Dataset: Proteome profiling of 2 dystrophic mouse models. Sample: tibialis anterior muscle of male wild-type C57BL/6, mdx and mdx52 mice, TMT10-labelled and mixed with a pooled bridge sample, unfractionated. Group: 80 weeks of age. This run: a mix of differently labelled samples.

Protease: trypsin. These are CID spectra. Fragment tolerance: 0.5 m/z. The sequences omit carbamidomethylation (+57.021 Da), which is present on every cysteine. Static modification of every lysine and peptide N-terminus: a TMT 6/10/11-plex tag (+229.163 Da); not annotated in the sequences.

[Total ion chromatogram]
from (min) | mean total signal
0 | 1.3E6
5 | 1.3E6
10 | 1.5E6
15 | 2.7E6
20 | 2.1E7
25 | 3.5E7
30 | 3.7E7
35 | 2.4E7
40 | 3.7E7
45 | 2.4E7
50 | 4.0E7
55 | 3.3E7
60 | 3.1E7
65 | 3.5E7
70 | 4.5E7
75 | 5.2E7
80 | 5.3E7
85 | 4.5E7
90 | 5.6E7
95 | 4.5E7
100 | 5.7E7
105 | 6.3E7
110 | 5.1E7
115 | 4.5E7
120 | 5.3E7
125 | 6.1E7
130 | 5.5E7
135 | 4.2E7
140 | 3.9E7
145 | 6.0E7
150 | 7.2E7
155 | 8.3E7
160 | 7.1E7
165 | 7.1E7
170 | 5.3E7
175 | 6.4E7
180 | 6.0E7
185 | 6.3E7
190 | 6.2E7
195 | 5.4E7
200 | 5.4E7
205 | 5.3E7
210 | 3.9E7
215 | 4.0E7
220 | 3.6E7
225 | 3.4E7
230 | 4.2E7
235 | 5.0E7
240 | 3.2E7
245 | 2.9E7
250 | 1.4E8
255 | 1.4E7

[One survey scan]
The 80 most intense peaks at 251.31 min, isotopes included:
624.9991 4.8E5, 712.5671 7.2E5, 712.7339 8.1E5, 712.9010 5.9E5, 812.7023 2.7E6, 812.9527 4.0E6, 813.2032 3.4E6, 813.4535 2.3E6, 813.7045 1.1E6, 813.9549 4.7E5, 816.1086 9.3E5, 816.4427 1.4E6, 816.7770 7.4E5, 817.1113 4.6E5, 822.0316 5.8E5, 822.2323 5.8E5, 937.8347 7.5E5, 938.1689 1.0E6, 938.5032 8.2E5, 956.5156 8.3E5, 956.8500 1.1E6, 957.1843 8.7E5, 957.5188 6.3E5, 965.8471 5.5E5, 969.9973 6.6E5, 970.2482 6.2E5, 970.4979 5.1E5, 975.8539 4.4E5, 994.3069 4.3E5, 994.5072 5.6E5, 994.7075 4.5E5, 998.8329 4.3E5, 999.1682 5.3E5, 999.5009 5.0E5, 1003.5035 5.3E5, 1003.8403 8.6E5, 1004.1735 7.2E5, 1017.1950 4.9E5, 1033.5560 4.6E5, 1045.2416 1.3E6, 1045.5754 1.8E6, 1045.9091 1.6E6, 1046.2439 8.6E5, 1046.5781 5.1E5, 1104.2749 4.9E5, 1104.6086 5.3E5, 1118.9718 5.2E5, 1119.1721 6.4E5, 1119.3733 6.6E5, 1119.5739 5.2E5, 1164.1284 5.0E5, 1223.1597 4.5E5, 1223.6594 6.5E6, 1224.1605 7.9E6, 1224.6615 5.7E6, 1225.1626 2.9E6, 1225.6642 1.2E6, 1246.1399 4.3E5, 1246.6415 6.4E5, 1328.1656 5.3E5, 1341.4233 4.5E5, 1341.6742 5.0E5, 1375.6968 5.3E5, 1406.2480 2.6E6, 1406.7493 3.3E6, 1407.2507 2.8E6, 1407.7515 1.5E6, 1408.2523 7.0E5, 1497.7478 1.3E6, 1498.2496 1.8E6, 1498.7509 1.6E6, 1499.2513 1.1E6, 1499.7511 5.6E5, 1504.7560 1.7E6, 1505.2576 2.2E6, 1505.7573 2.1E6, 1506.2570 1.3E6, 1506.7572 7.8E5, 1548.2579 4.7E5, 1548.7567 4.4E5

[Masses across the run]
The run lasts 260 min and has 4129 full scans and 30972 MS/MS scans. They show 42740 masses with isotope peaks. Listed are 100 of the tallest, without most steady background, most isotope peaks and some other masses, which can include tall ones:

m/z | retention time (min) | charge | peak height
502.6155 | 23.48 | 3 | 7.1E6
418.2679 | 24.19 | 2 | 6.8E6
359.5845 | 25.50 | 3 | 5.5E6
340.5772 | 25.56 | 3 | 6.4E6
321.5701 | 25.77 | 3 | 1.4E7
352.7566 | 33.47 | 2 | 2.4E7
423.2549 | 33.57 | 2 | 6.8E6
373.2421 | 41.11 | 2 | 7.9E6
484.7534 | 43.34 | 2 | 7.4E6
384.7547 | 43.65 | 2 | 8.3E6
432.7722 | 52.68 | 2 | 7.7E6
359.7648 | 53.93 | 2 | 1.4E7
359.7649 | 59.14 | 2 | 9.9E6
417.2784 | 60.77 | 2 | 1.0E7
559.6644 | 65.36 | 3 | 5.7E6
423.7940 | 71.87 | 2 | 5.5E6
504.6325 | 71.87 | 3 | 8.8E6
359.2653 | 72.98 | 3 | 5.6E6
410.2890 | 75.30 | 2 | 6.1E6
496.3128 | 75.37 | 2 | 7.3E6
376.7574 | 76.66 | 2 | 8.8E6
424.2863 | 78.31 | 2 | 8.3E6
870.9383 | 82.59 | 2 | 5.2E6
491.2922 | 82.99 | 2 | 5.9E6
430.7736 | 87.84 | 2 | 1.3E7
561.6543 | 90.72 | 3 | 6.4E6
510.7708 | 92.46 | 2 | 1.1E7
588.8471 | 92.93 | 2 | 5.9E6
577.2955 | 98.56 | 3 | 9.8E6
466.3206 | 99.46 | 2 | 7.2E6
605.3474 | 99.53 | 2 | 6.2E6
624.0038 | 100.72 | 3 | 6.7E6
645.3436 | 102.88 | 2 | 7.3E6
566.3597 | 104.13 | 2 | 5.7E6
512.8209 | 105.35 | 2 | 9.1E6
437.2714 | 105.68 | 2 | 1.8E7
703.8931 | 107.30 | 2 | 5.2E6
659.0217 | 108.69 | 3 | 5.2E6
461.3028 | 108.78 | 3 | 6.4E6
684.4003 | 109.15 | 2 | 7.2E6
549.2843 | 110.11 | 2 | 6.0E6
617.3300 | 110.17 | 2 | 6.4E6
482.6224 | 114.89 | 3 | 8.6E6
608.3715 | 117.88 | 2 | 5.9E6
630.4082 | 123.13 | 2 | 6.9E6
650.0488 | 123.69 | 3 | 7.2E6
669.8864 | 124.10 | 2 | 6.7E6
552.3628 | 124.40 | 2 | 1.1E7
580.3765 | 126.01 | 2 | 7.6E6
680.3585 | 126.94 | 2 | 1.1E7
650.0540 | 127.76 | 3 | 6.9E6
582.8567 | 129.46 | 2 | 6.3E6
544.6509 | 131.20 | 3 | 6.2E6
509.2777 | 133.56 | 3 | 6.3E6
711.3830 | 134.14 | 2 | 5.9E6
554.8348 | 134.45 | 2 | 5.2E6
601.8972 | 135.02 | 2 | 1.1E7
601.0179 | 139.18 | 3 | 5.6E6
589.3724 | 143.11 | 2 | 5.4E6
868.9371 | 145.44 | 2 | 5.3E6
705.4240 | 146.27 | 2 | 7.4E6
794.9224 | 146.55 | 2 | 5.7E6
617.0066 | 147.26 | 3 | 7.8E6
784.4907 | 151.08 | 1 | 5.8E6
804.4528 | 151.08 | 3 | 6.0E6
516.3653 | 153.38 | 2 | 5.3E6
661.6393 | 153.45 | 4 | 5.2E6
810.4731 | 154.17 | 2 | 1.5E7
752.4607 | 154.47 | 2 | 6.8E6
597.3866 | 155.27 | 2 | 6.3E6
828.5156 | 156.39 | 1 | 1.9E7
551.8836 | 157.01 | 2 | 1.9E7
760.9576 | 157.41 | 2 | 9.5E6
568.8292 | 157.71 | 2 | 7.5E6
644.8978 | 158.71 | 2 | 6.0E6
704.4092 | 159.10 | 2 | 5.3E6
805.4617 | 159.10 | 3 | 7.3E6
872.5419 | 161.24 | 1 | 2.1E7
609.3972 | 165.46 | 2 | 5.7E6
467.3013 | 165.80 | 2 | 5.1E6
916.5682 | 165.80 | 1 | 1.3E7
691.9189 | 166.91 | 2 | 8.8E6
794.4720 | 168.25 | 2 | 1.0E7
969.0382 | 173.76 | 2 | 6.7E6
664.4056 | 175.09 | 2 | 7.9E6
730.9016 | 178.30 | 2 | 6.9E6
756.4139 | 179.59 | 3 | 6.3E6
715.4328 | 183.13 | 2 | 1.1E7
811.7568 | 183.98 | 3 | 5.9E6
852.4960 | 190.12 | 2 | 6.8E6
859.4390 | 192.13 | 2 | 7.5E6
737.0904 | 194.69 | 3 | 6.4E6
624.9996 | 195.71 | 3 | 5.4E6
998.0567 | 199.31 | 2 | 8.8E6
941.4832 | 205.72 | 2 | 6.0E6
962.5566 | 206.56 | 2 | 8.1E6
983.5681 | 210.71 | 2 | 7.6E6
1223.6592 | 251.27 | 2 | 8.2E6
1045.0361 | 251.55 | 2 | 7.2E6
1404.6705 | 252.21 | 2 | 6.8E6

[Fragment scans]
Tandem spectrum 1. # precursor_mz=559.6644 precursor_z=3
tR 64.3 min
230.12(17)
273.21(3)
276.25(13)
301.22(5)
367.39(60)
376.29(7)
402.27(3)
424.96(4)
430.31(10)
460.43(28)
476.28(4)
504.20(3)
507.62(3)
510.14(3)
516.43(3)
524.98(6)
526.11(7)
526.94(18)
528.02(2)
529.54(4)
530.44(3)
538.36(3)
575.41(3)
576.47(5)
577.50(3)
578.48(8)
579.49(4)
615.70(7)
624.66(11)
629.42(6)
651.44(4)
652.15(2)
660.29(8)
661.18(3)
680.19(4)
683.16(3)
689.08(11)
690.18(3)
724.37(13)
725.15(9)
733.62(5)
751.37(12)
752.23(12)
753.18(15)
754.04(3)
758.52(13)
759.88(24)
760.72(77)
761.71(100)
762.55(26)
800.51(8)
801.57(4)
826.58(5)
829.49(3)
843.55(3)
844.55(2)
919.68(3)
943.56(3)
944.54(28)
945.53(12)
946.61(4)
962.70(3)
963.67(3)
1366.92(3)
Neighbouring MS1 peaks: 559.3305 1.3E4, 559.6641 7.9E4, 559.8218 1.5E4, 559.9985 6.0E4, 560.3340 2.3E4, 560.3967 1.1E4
Match: AEQAEADKK [0.99]
Protein: Tropomyosin alpha-1 chain (Tpm1, P58771) (or a close relative)
Assignments:
230.12(17) = ?
273.21(3) = a1
276.25(13) = ?
301.22(5) = b1
367.39(60) = y2^2+
376.29(7) = y1
402.27(3) = a2
424.96(4) = y3^2+
430.31(10) = b2
460.43(28) = y4^2+
476.28(4) = ?
504.20(3) = ?
507.62(3) = ?
510.14(3) = ?
516.43(3) = ?
524.98(6) = y5^2+
526.11(7) = ?
526.94(18) = ?
528.02(2) = ?
529.54(4) = ?
530.44(3) = ?
538.36(3) = ?
575.41(3) = ?
576.47(5) = ?
577.50(3) = ?
578.48(8) = ?
579.49(4) = ?
615.70(7) = ?
624.66(11) = y7^2+
629.42(6) = b4
651.44(4) = b8^2+
652.15(2) = ?
660.29(8) = ?
661.18(3) = ?
680.19(4) = ?
683.16(3) = ?
689.08(11) = y8^2+
690.18(3) = ?
724.37(13) = ?
725.15(9) = ?
733.62(5) = y2
751.37(12) = ?
752.23(12) = ?
753.18(15) = ?
754.04(3) = ?
758.52(13) = b5
759.88(24) = ?
760.72(77) = ?
761.71(100) = ?
762.55(26) = ?
800.51(8) = ?
801.57(4) = ?
826.58(5) = ?
829.49(3) = b6
843.55(3) = ?
844.55(2) = ?
919.68(3) = y4
943.56(3) = ?
944.54(28) = b7
945.53(12) = b7 iso1
946.61(4) = ?
962.70(3) = ?
963.67(3) = ?
1366.92(3) = ?

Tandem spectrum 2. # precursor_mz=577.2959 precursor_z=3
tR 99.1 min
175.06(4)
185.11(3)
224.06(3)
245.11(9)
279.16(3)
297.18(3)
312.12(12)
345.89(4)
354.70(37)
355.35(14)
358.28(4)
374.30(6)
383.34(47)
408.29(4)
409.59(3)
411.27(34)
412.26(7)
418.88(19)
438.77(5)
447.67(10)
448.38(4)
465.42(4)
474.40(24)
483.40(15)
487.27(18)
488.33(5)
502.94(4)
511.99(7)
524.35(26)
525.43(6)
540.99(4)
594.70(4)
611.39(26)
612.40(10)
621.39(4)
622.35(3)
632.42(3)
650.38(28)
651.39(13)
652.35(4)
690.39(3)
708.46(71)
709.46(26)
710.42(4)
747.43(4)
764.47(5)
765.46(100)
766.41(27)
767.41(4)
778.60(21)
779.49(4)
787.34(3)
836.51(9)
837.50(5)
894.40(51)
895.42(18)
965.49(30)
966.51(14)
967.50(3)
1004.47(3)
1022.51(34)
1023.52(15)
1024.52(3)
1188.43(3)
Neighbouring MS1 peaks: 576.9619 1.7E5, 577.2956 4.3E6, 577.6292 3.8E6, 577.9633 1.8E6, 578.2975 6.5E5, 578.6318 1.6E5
Match: QEYDEAGPSIVHR [0.99]
Protein: Actin, alpha skeletal muscle (Acta1, P68134) (or a close relative)
Assignments:
175.06(4) = y1
185.11(3) = ?
224.06(3) = ?
245.11(9) = ?
279.16(3) = ?
297.18(3) = ?
312.12(12) = y2
345.89(4) = ?
354.70(37) = y6^2+
355.35(14) = ?
358.28(4) = b1
374.30(6) = ?
383.34(47) = y7^2+
408.29(4) = ?
409.59(3) = ?
411.27(34) = y3
412.26(7) = y3 iso1
418.88(19) = y8^2+
438.77(5) = ?
447.67(10) = ?
448.38(4) = ?
465.42(4) = ?
474.40(24) = b6-H2O^2+ or y9-H2O^2+
483.40(15) = y9^2+ or b6^2+
487.27(18) = b2
488.33(5) = b2 iso1
502.94(4) = b7-H2O^2+
511.99(7) = b7^2+
524.35(26) = y4
525.43(6) = y4 iso1
540.99(4) = y10^2+
594.70(4) = ?
611.39(26) = y5
612.40(10) = y5 iso1
621.39(4) = ?
622.35(3) = ?
632.42(3) = b3-H2O
650.38(28) = b3
651.39(13) = b3 iso1
652.35(4) = ?
690.39(3) = y6-H2O
708.46(71) = y6
709.46(26) = y6 iso1
710.42(4) = ?
747.43(4) = ?
764.47(5) = ?
765.46(100) = y7
766.41(27) = y7 iso1
767.41(4) = ?
778.60(21) = b12^2+
779.49(4) = ?
787.34(3) = ?
836.51(9) = y8
837.50(5) = y8 iso1
894.40(51) = b5
895.42(18) = b5 iso1
965.49(30) = y9 or b6
966.51(14) = ?
967.50(3) = ?
1004.47(3) = b7-H2O
1022.51(34) = b7
1023.52(15) = b7 iso1
1024.52(3) = ?
1188.43(3) = ?

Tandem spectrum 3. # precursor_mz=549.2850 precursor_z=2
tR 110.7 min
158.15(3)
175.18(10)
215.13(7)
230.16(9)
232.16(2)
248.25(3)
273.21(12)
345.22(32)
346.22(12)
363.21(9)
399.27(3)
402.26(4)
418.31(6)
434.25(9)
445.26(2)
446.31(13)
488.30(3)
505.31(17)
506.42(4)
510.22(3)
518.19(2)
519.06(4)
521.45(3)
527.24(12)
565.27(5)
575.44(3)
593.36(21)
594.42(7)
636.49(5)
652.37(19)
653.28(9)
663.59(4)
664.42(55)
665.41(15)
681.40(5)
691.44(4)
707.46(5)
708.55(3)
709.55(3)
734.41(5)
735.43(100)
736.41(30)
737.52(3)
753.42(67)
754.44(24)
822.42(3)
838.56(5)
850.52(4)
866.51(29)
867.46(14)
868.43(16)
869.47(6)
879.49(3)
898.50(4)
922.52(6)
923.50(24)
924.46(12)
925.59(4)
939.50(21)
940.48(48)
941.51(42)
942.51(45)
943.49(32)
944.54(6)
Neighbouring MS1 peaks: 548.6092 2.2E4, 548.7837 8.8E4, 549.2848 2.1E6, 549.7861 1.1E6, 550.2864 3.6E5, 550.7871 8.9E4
Match: DTFAAMGR [0.99]
Protein: Myosin regulatory light chain 11 (Myl11, P97457)
Assignments:
158.15(3) = y1-NH3
175.18(10) = y1
215.13(7) = y2-NH3
230.16(9) = ?
232.16(2) = y2
248.25(3) = ?
273.21(12) = ?
345.22(32) = b1
346.22(12) = ?
363.21(9) = y3
399.27(3) = ?
402.26(4) = ?
418.31(6) = a2
434.25(9) = y4
445.26(2) = ?
446.31(13) = b2
488.30(3) = y5-NH3
505.31(17) = y5
506.42(4) = y5 iso1
510.22(3) = ?
518.19(2) = ?
519.06(4) = ?
521.45(3) = ?
527.24(12) = ?
565.27(5) = a3
575.44(3) = b3-H2O
593.36(21) = b3
594.42(7) = b3 iso1
636.49(5) = ?
652.37(19) = y6
653.28(9) = y6 iso1
663.59(4) = ?
664.42(55) = b4
665.41(15) = b4 iso1
681.40(5) = ?
691.44(4) = ?
707.46(5) = a5
708.55(3) = ?
709.55(3) = ?
734.41(5) = ?
735.43(100) = b5
736.41(30) = ?
737.52(3) = ?
753.42(67) = y7
754.44(24) = y7 iso1
822.42(3) = ?
838.56(5) = ?
850.52(4) = ?
866.51(29) = b6
867.46(14) = b6 iso1
868.43(16) = ?
869.47(6) = ?
879.49(3) = ?
898.50(4) = ?
922.52(6) = ?
923.50(24) = b7
924.46(12) = b7 iso1
925.59(4) = ?
939.50(21) = ?
940.48(48) = ?
941.51(42) = ?
942.51(45) = ?
943.49(32) = ?
944.54(6) = ?

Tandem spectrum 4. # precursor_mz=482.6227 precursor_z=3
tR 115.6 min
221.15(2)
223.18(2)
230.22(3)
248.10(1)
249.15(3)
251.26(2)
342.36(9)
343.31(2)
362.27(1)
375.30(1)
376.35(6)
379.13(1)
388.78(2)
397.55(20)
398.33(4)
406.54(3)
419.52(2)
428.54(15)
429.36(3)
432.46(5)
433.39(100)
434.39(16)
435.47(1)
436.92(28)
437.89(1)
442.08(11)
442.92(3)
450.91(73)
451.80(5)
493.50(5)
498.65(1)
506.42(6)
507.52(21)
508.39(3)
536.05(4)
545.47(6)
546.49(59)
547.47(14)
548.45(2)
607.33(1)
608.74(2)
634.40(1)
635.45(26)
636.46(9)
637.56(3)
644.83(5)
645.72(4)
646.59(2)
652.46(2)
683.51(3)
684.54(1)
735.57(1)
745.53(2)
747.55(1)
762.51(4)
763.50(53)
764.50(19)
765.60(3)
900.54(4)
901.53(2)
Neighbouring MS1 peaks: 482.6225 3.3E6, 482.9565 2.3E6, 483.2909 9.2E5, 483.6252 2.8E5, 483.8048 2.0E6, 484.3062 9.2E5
Match: LYEQHLGK [0.99]
Protein: Myosin-4 (Myh4, Q5SX39) (or a close relative)
Assignments:
221.15(2) = ?
223.18(2) = ?
230.22(3) = ?
248.10(1) = ?
249.15(3) = ?
251.26(2) = ?
342.36(9) = y4^2+
343.31(2) = ?
362.27(1) = ?
375.30(1) = ?
376.35(6) = y1
379.13(1) = ?
388.78(2) = ?
397.55(20) = ?
398.33(4) = ?
406.54(3) = y5^2+
419.52(2) = ?
428.54(15) = ?
429.36(3) = ?
432.46(5) = ?
433.39(100) = y2
434.39(16) = y2 iso1
435.47(1) = ?
436.92(28) = ?
437.89(1) = ?
442.08(11) = b5-H2O^2+
442.92(3) = ?
450.91(73) = b5^2+
451.80(5) = ?
493.50(5) = ?
498.65(1) = ?
506.42(6) = b2
507.52(21) = b6^2+
508.39(3) = ?
536.05(4) = b7^2+
545.47(6) = ?
546.49(59) = y3
547.47(14) = y3 iso1
548.45(2) = ?
607.33(1) = ?
608.74(2) = ?
634.40(1) = ?
635.45(26) = b3
636.46(9) = b3 iso1
637.56(3) = ?
644.83(5) = ?
645.72(4) = ?
646.59(2) = ?
652.46(2) = ?
683.51(3) = y4
684.54(1) = y4 iso1
735.57(1) = ?
745.53(2) = ?
747.55(1) = ?
762.51(4) = ?
763.50(53) = b4
764.50(19) = b4 iso1
765.60(3) = ?
900.54(4) = b5
901.53(2) = b5 iso1

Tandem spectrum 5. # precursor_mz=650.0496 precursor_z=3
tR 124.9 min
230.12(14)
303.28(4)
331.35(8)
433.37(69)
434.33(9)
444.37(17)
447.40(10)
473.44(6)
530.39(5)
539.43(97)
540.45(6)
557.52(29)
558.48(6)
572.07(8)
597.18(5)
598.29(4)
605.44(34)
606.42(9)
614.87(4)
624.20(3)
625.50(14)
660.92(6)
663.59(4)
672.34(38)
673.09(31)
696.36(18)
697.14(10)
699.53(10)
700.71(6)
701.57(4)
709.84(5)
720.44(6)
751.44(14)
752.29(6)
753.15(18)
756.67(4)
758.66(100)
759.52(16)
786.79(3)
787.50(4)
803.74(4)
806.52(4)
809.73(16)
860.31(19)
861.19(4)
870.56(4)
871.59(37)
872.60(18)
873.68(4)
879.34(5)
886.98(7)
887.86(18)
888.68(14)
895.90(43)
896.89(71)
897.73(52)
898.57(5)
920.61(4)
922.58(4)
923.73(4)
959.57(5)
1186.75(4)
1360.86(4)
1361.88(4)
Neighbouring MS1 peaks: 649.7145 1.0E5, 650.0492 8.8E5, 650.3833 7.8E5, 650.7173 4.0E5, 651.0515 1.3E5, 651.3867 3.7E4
Match: TLLAAGDKDGDGK [0.99]
Protein: Parvalbumin alpha (Pvalb, P32848)
Assignments:
230.12(14) = ?
303.28(4) = ?
331.35(8) = b1
433.37(69) = y2
434.33(9) = y2 iso1
444.37(17) = b2
447.40(10) = ?
473.44(6) = ?
530.39(5) = ?
539.43(97) = y6^2+
540.45(6) = ?
557.52(29) = b3
558.48(6) = b3 iso1
572.07(8) = ?
597.18(5) = y7^2+
598.29(4) = ?
605.44(34) = y4
606.42(9) = y4 iso1
614.87(4) = b8^2+
624.20(3) = ?
625.50(14) = y8^2+
660.92(6) = y9^2+
663.59(4) = b9-H2O^2+
672.34(38) = b9^2+
673.09(31) = ?
696.36(18) = y10^2+
697.14(10) = ?
699.53(10) = b5
700.71(6) = b5 iso1
701.57(4) = ?
709.84(5) = ?
720.44(6) = y5
751.44(14) = ?
752.29(6) = ?
753.15(18) = y11^2+
756.67(4) = b6
758.66(100) = b11^2+
759.52(16) = ?
786.79(3) = ?
787.50(4) = ?
803.74(4) = ?
806.52(4) = ?
809.73(16) = y12^2+
860.31(19) = ?
861.19(4) = ?
870.56(4) = ?
871.59(37) = b7
872.60(18) = b7 iso1
873.68(4) = ?
879.34(5) = ?
886.98(7) = ?
887.86(18) = ?
888.68(14) = ?
895.90(43) = ?
896.89(71) = ?
897.73(52) = ?
898.57(5) = ?
920.61(4) = ?
922.58(4) = ?
923.73(4) = ?
959.57(5) = ?
1186.75(4) = ?
1360.86(4) = ?
1361.88(4) = ?

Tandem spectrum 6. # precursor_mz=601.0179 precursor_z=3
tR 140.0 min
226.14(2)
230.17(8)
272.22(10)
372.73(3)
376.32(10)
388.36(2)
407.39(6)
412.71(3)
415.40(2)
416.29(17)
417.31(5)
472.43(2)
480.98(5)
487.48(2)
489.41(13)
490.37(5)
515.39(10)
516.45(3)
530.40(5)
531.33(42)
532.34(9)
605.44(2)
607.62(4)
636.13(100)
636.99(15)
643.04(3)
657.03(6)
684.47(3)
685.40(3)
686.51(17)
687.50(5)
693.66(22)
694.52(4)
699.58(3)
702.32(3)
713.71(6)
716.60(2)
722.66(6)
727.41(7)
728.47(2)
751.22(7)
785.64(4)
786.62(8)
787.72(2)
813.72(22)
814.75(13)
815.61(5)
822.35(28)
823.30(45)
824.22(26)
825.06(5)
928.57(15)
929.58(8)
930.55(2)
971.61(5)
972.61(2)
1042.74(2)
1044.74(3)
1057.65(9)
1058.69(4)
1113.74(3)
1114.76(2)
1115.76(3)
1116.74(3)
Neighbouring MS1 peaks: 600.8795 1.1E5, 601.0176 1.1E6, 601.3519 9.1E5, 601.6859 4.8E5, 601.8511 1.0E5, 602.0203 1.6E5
Match: ADDGRPFPQVIK [0.99]
Protein: Fructose-bisphosphate aldolase A (Aldoa, P05064)
Assignments:
226.14(2) = ?
230.17(8) = ?
272.22(10) = ?
372.73(3) = b5^2+
376.32(10) = y1
388.36(2) = a2
407.39(6) = ?
412.71(3) = ?
415.40(2) = ?
416.29(17) = b2
417.31(5) = b2 iso1
472.43(2) = ?
480.98(5) = y6^2+
487.48(2) = ?
489.41(13) = y2
490.37(5) = y2 iso1
515.39(10) = ?
516.45(3) = ?
530.40(5) = ?
531.33(42) = b3
532.34(9) = b3 iso1
605.44(2) = ?
607.62(4) = ?
636.13(100) = y9^2+
636.99(15) = ?
643.04(3) = ?
657.03(6) = b10^2+
684.47(3) = ?
685.40(3) = ?
686.51(17) = ?
687.50(5) = ?
693.66(22) = y10^2+
694.52(4) = ?
699.58(3) = ?
702.32(3) = ?
713.71(6) = ?
716.60(2) = y4
722.66(6) = ?
727.41(7) = b5-NH3
728.47(2) = b5-NH3 iso1
751.22(7) = y11^2+
785.64(4) = ?
786.62(8) = ?
787.72(2) = ?
813.72(22) = y5
814.75(13) = y5 iso1
815.61(5) = ?
822.35(28) = ?
823.30(45) = ?
824.22(26) = ?
825.06(5) = ?
928.57(15) = ?
929.58(8) = ?
930.55(2) = ?
971.61(5) = ?
972.61(2) = ?
1042.74(2) = ?
1044.74(3) = ?
1057.65(9) = y7
1058.69(4) = y7 iso1
1113.74(3) = ?
1114.76(2) = ?
1115.76(3) = ?
1116.74(3) = ?

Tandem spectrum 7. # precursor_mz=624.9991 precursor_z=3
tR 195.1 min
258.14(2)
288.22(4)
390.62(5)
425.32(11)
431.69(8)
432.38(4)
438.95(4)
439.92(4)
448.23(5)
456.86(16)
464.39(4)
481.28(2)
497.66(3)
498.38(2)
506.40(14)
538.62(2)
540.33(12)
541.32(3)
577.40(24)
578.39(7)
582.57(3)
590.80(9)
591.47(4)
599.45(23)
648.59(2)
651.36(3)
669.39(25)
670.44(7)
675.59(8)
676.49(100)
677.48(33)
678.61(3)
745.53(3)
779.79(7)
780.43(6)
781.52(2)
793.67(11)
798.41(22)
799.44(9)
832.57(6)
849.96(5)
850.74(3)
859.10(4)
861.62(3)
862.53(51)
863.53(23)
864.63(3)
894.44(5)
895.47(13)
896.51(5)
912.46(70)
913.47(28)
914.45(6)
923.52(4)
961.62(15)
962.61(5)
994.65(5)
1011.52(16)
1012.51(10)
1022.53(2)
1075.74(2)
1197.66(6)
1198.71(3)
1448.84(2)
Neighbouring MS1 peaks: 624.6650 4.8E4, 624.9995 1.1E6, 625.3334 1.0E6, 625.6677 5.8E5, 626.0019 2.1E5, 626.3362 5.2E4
Match: SFLVWVNEEDHLR [0.99]
Protein: Creatine kinase M-type (Ckm, P07310)
Assignments:
258.14(2) = ?
288.22(4) = y2
390.62(5) = ?
425.32(11) = y3
431.69(8) = ?
432.38(4) = ?
438.95(4) = ?
439.92(4) = ?
448.23(5) = ?
456.86(16) = y7^2+
464.39(4) = b2
481.28(2) = b6^2+
497.66(3) = ?
498.38(2) = ?
506.40(14) = y8^2+
538.62(2) = ?
540.33(12) = y4
541.32(3) = y4 iso1
577.40(24) = b3
578.39(7) = b3 iso1
582.57(3) = ?
590.80(9) = ?
591.47(4) = ?
599.45(23) = y9^2+
648.59(2) = ?
651.36(3) = y5-H2O
669.39(25) = y5
670.44(7) = y5 iso1
675.59(8) = ?
676.49(100) = b4
677.48(33) = b4 iso1
678.61(3) = ?
745.53(3) = ?
779.79(7) = ?
780.43(6) = y6-H2O
781.52(2) = y6-H2O iso1
793.67(11) = b11^2+
798.41(22) = y6
799.44(9) = y6 iso1
832.57(6) = ?
849.96(5) = b12^2+
850.74(3) = ?
859.10(4) = ?
861.62(3) = ?
862.53(51) = b5
863.53(23) = b5 iso1
864.63(3) = ?
894.44(5) = y7-H2O
895.47(13) = y7-NH3
896.51(5) = y7-NH3 iso1
912.46(70) = y7
913.47(28) = y7 iso1
914.45(6) = ?
923.52(4) = ?
961.62(15) = b6
962.61(5) = b6 iso1
994.65(5) = ?
1011.52(16) = y8
1012.51(10) = y8 iso1
1022.53(2) = ?
1075.74(2) = b7
1197.66(6) = y9
1198.71(3) = y9 iso1
1448.84(2) = b10

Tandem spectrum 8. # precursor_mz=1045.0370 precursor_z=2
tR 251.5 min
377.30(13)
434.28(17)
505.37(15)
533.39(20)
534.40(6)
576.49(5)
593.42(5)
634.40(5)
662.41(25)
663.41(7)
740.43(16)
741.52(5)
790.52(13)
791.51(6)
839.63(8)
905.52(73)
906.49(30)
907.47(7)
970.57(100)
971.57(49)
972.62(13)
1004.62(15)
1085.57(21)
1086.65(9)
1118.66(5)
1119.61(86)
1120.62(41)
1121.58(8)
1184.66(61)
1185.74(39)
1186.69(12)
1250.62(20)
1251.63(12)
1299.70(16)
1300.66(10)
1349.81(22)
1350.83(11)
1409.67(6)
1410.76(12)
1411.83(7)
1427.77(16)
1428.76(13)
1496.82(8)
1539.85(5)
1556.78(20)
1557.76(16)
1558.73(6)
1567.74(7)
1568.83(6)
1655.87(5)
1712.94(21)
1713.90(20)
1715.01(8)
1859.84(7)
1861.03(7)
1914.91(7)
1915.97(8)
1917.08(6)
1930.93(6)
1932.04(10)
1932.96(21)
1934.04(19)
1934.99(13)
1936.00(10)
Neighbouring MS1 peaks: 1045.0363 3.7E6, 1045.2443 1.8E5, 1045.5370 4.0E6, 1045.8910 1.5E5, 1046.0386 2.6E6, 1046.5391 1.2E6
Match: FGVEQDVDMVFASFIR [0.99]
Protein: Pyruvate kinase PKM (Pkm, P52480)
Assignments:
377.30(13) = b1
434.28(17) = b2
505.37(15) = a3 or y4-NH3
533.39(20) = b3
534.40(6) = b3 iso1
576.49(5) = y5-NH3
593.42(5) = y5
634.40(5) = a4
662.41(25) = b4
663.41(7) = b4 iso1
740.43(16) = y6
741.52(5) = y6 iso1
790.52(13) = b5
791.51(6) = b5 iso1
839.63(8) = y7
905.52(73) = b6
906.49(30) = b6 iso1
907.47(7) = ?
970.57(100) = y8
971.57(49) = y8 iso1
972.62(13) = ?
1004.62(15) = b7
1085.57(21) = y9
1086.65(9) = y9 iso1
1118.66(5) = ?
1119.61(86) = b8
1120.62(41) = b8 iso1
1121.58(8) = ?
1184.66(61) = y10
1185.74(39) = y10 iso1
1186.69(12) = ?
1250.62(20) = b9
1251.63(12) = b9 iso1
1299.70(16) = y11
1300.66(10) = y11 iso1
1349.81(22) = b10
1350.83(11) = b10 iso1
1409.67(6) = y12-H2O
1410.76(12) = y12-NH3
1411.83(7) = y12-NH3 iso1
1427.77(16) = y12
1428.76(13) = y12 iso1
1496.82(8) = b11
1539.85(5) = ?
1556.78(20) = y13
1557.76(16) = y13 iso1
1558.73(6) = ?
1567.74(7) = b12
1568.83(6) = b12 iso1
1655.87(5) = y14
1712.94(21) = y15
1713.90(20) = y15 iso1
1715.01(8) = ?
1859.84(7) = ?
1861.03(7) = ?
1914.91(7) = b15
1915.97(8) = b15 iso1
1917.08(6) = ?
1930.93(6) = ?
1932.04(10) = ?
1932.96(21) = ?
1934.04(19) = ?
1934.99(13) = ?
1936.00(10) = ?

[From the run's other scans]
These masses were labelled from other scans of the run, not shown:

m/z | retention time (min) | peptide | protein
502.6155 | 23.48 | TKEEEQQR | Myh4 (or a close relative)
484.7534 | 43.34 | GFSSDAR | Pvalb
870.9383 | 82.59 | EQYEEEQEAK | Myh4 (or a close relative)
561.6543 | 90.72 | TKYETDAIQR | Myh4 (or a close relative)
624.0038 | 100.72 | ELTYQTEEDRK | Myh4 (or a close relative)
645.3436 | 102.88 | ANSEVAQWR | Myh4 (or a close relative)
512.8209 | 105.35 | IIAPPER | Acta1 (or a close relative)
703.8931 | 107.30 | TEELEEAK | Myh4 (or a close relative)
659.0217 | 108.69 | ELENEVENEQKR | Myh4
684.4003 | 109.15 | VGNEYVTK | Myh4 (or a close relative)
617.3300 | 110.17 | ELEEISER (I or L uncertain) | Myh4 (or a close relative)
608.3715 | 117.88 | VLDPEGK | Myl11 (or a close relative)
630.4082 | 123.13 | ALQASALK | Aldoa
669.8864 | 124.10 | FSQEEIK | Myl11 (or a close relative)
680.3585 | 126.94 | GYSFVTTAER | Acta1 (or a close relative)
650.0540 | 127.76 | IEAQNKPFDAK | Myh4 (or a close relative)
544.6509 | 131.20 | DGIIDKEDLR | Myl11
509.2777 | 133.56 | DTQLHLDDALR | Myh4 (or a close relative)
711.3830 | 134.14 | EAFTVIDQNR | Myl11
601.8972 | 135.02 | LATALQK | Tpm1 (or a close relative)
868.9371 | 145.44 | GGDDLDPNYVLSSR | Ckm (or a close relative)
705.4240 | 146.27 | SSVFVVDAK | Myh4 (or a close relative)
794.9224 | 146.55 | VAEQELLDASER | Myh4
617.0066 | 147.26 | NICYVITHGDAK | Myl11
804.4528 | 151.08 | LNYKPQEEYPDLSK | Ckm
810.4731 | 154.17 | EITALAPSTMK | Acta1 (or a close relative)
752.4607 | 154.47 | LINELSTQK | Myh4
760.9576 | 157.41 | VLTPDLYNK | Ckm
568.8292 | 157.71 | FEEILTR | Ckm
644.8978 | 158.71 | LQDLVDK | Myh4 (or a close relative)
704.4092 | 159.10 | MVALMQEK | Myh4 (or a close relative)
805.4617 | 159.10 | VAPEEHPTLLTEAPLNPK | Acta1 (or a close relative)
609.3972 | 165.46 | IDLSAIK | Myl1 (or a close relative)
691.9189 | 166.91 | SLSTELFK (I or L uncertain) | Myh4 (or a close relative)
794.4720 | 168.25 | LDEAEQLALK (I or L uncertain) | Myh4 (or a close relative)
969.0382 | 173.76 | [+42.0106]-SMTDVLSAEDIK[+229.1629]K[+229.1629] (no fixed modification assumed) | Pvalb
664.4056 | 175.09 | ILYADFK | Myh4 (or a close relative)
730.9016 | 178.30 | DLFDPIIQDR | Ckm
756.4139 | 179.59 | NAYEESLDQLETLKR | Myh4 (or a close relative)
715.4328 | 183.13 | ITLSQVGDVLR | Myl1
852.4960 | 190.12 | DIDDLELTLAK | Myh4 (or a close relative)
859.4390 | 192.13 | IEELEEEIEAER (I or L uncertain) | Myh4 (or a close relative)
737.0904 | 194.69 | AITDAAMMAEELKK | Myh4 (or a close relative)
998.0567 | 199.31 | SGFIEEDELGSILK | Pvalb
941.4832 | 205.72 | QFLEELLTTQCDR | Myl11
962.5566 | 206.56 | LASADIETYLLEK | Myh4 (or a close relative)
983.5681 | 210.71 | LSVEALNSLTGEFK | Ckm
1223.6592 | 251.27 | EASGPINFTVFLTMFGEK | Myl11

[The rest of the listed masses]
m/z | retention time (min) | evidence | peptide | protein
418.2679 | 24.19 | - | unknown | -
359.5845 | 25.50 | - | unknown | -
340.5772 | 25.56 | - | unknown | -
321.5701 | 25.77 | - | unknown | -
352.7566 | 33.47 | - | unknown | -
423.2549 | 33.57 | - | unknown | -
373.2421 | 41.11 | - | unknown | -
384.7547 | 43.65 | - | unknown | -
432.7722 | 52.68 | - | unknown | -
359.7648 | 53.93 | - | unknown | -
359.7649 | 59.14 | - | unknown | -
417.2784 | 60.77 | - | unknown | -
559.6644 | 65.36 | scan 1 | AEQAEADKK | Tpm1 (or a close relative)
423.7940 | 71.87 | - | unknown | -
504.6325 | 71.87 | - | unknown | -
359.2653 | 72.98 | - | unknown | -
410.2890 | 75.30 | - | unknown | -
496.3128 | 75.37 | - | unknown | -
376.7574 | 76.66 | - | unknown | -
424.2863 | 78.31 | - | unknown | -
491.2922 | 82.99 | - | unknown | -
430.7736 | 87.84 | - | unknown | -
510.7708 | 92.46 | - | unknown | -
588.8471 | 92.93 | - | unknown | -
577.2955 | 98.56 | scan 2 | QEYDEAGPSIVHR | Acta1 (or a close relative)
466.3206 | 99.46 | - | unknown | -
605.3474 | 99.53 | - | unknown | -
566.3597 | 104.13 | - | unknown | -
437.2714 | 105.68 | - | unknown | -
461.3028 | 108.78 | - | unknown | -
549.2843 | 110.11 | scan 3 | DTFAAMGR | Myl11
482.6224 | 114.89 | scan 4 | LYEQHLGK | Myh4 (or a close relative)
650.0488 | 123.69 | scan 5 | TLLAAGDKDGDGK | Pvalb
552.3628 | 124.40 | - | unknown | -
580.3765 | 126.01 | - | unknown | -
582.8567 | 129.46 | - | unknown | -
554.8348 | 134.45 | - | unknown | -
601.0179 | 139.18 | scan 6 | ADDGRPFPQVIK | Aldoa
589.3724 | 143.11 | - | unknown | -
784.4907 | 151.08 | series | likely an ethoxylated polymer, in a series 44.026 Da apart in neutral mass | -
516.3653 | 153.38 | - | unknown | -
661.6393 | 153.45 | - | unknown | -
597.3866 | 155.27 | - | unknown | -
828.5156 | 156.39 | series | likely an ethoxylated polymer, in a series 44.026 Da apart in neutral mass | -
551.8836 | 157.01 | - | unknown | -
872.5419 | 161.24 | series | likely an ethoxylated polymer, in a series 44.026 Da apart in neutral mass | -
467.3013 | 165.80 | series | likely an ethoxylated polymer, in a series 44.026 Da apart in neutral mass | -
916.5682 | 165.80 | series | likely an ethoxylated polymer, in a series 44.026 Da apart in neutral mass | -
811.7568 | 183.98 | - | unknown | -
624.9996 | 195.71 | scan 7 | SFLVWVNEEDHLR | Ckm
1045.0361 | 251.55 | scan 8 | FGVEQDVDMVFASFIR | Pkm
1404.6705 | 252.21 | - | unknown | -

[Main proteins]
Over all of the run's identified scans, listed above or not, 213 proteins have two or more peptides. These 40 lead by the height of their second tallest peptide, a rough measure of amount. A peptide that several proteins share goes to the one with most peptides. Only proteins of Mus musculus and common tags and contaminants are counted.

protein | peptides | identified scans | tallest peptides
Actin, alpha skeletal muscle (Acta1, P68134) | 26 | 452 | 1.8E7 1.6E7 1.5E7
Myosin-4 (Myh4, Q5SX39) | 189 | 2066 | 1.0E7 8.9E6 8.8E6
Creatine kinase M-type (Ckm, P07310) | 28 | 649 | 9.5E6 8.5E6 7.6E6
Myosin regulatory light chain 11 (Myl11, P97457) | 22 | 232 | 8.2E6 7.8E6 6.7E6
Parvalbumin alpha (Pvalb, P32848) | 20 | 226 | 8.8E6 7.4E6 7.2E6
Fructose-bisphosphate aldolase A (Aldoa, P05064) | 29 | 189 | 6.9E6 5.9E6 5.6E6
Myosin light chain 1/3, skeletal muscle isoform (Myl1, P05977) | 24 | 332 | 1.1E7 5.7E6 5.1E6
Tropomyosin alpha-1 chain (Tpm1, P58771) | 45 | 218 | 1.1E7 5.7E6 4.0E6
Sarcoplasmic/endoplasmic reticulum calcium ATPase 1 (Atp2a1, Q8R429) | 49 | 518 | 4.4E6 4.3E6 3.9E6
Glyceraldehyde-3-phosphate dehydrogenase (Gapdh, P16858) | 20 | 210 | 3.6E6 2.6E6 2.3E6
Beta-enolase (Eno3, P21550) | 30 | 203 | 2.6E6 2.4E6 2.3E6
Myosin-1 (Myh1, Q5SX40) | 61 | 317 | 2.6E6 2.3E6 2.2E6
Titin (Ttn, A2ASS6) | 869 | 1839 | 2.4E6 2.2E6 1.5E6
Calsequestrin-1 (Casq1, O09165) | 19 | 92 | 2.7E6 2.2E6 2.0E6
Troponin C, skeletal muscle (Tnnc2, P20801) | 14 | 156 | 2.3E6 2.1E6 1.8E6
Troponin I, fast skeletal muscle (Tnni2, P13412) | 10 | 164 | 1.9E6 1.9E6 1.3E6
Troponin T, fast skeletal muscle (Tnnt3, Q9QZ47) | 22 | 138 | 2.8E6 1.9E6 1.7E6
ADP/ATP translocase 1 (Slc25a4, P48962) | 13 | 57 | 2.0E6 1.7E6 1.4E6
Triosephosphate isomerase (Tpi1, P17751) | 14 | 57 | 1.9E6 1.6E6 1.0E6
Tropomyosin beta chain (Tpm2, P58774) | 26 | 112 | 2.3E6 1.5E6 1.5E6
Pyruvate kinase PKM (Pkm, P52480) | 32 | 113 | 7.2E6 1.4E6 1.0E6
ATP synthase F(1) complex catalytic subunit beta, mitochondrial (Atp5f1b, P56480) | 22 | 78 | 3.6E6 1.4E6 1.1E6
Carbonic anhydrase 3 (Ca3, P16015) | 16 | 51 | 1.6E6 1.4E6 1.0E6
Myoglobin (Mb, P04247) | 11 | 108 | 1.9E6 1.2E6 7.1E5
L-lactate dehydrogenase A chain (Ldha, P06151) | 18 | 57 | 1.5E6 1.2E6 1.1E6
Albumin (Alb, P07724) | 36 | 131 | 1.0E6 9.9E5 8.9E5
Glycogen phosphorylase, muscle form (Pygm, Q9WUB3) | 51 | 185 | 9.9E5 9.7E5 9.3E5
Hemoglobin subunit beta-1 (Hbb-b1, P02088) | 9 | 35 | 1.1E6 9.6E5 7.3E5
Alpha-actinin-3 (Actn3, O88990) | 48 | 174 | 9.8E5 9.4E5 7.9E5
ATP synthase F(1) complex subunit alpha, mitochondrial (Atp5f1a, Q03265) | 23 | 73 | 9.2E5 9.0E5 8.7E5
Cytochrome b-c1 complex subunit 1, mitochondrial (Uqcrc1, Q9CZ13) | 10 | 27 | 1.1E6 9.0E5 2.7E5
Collagen alpha-1(I) chain (Col1a1, P11087) | 23 | 63 | 1.2E6 8.5E5 7.8E5
Phosphoglycerate mutase 2 (Pgam2, O70250) | 16 | 88 | 1.0E6 7.9E5 7.3E5
Adenylate kinase isoenzyme 1 (Ak1, Q9R0Y5) | 13 | 42 | 2.7E6 7.9E5 7.4E5
Histone H4 (H4c1, P62806) | 5 | 20 | 8.5E5 7.7E5 4.1E5
Isoform 2 of LIM domain-binding protein 3 (Ldb3, Q9JKS4-2) (or a close relative) | 3 | 8 | 8.6E5 7.4E5 3.1E5
Phosphoglycerate kinase 1 (Pgk1, P09411) | 20 | 54 | 6.8E5 6.3E5 4.9E5
Hemoglobin subunit alpha (Hba, P01942) | 5 | 22 | 8.4E5 5.9E5 2.0E5
Myosin-binding protein C, fast-type (Mybpc2, Q5XKE0) | 51 | 137 | 6.5E5 5.8E5 5.5E5
Malate dehydrogenase, mitochondrial (Mdh2, P08249) | 17 | 48 | 6.8E5 5.7E5 5.4E5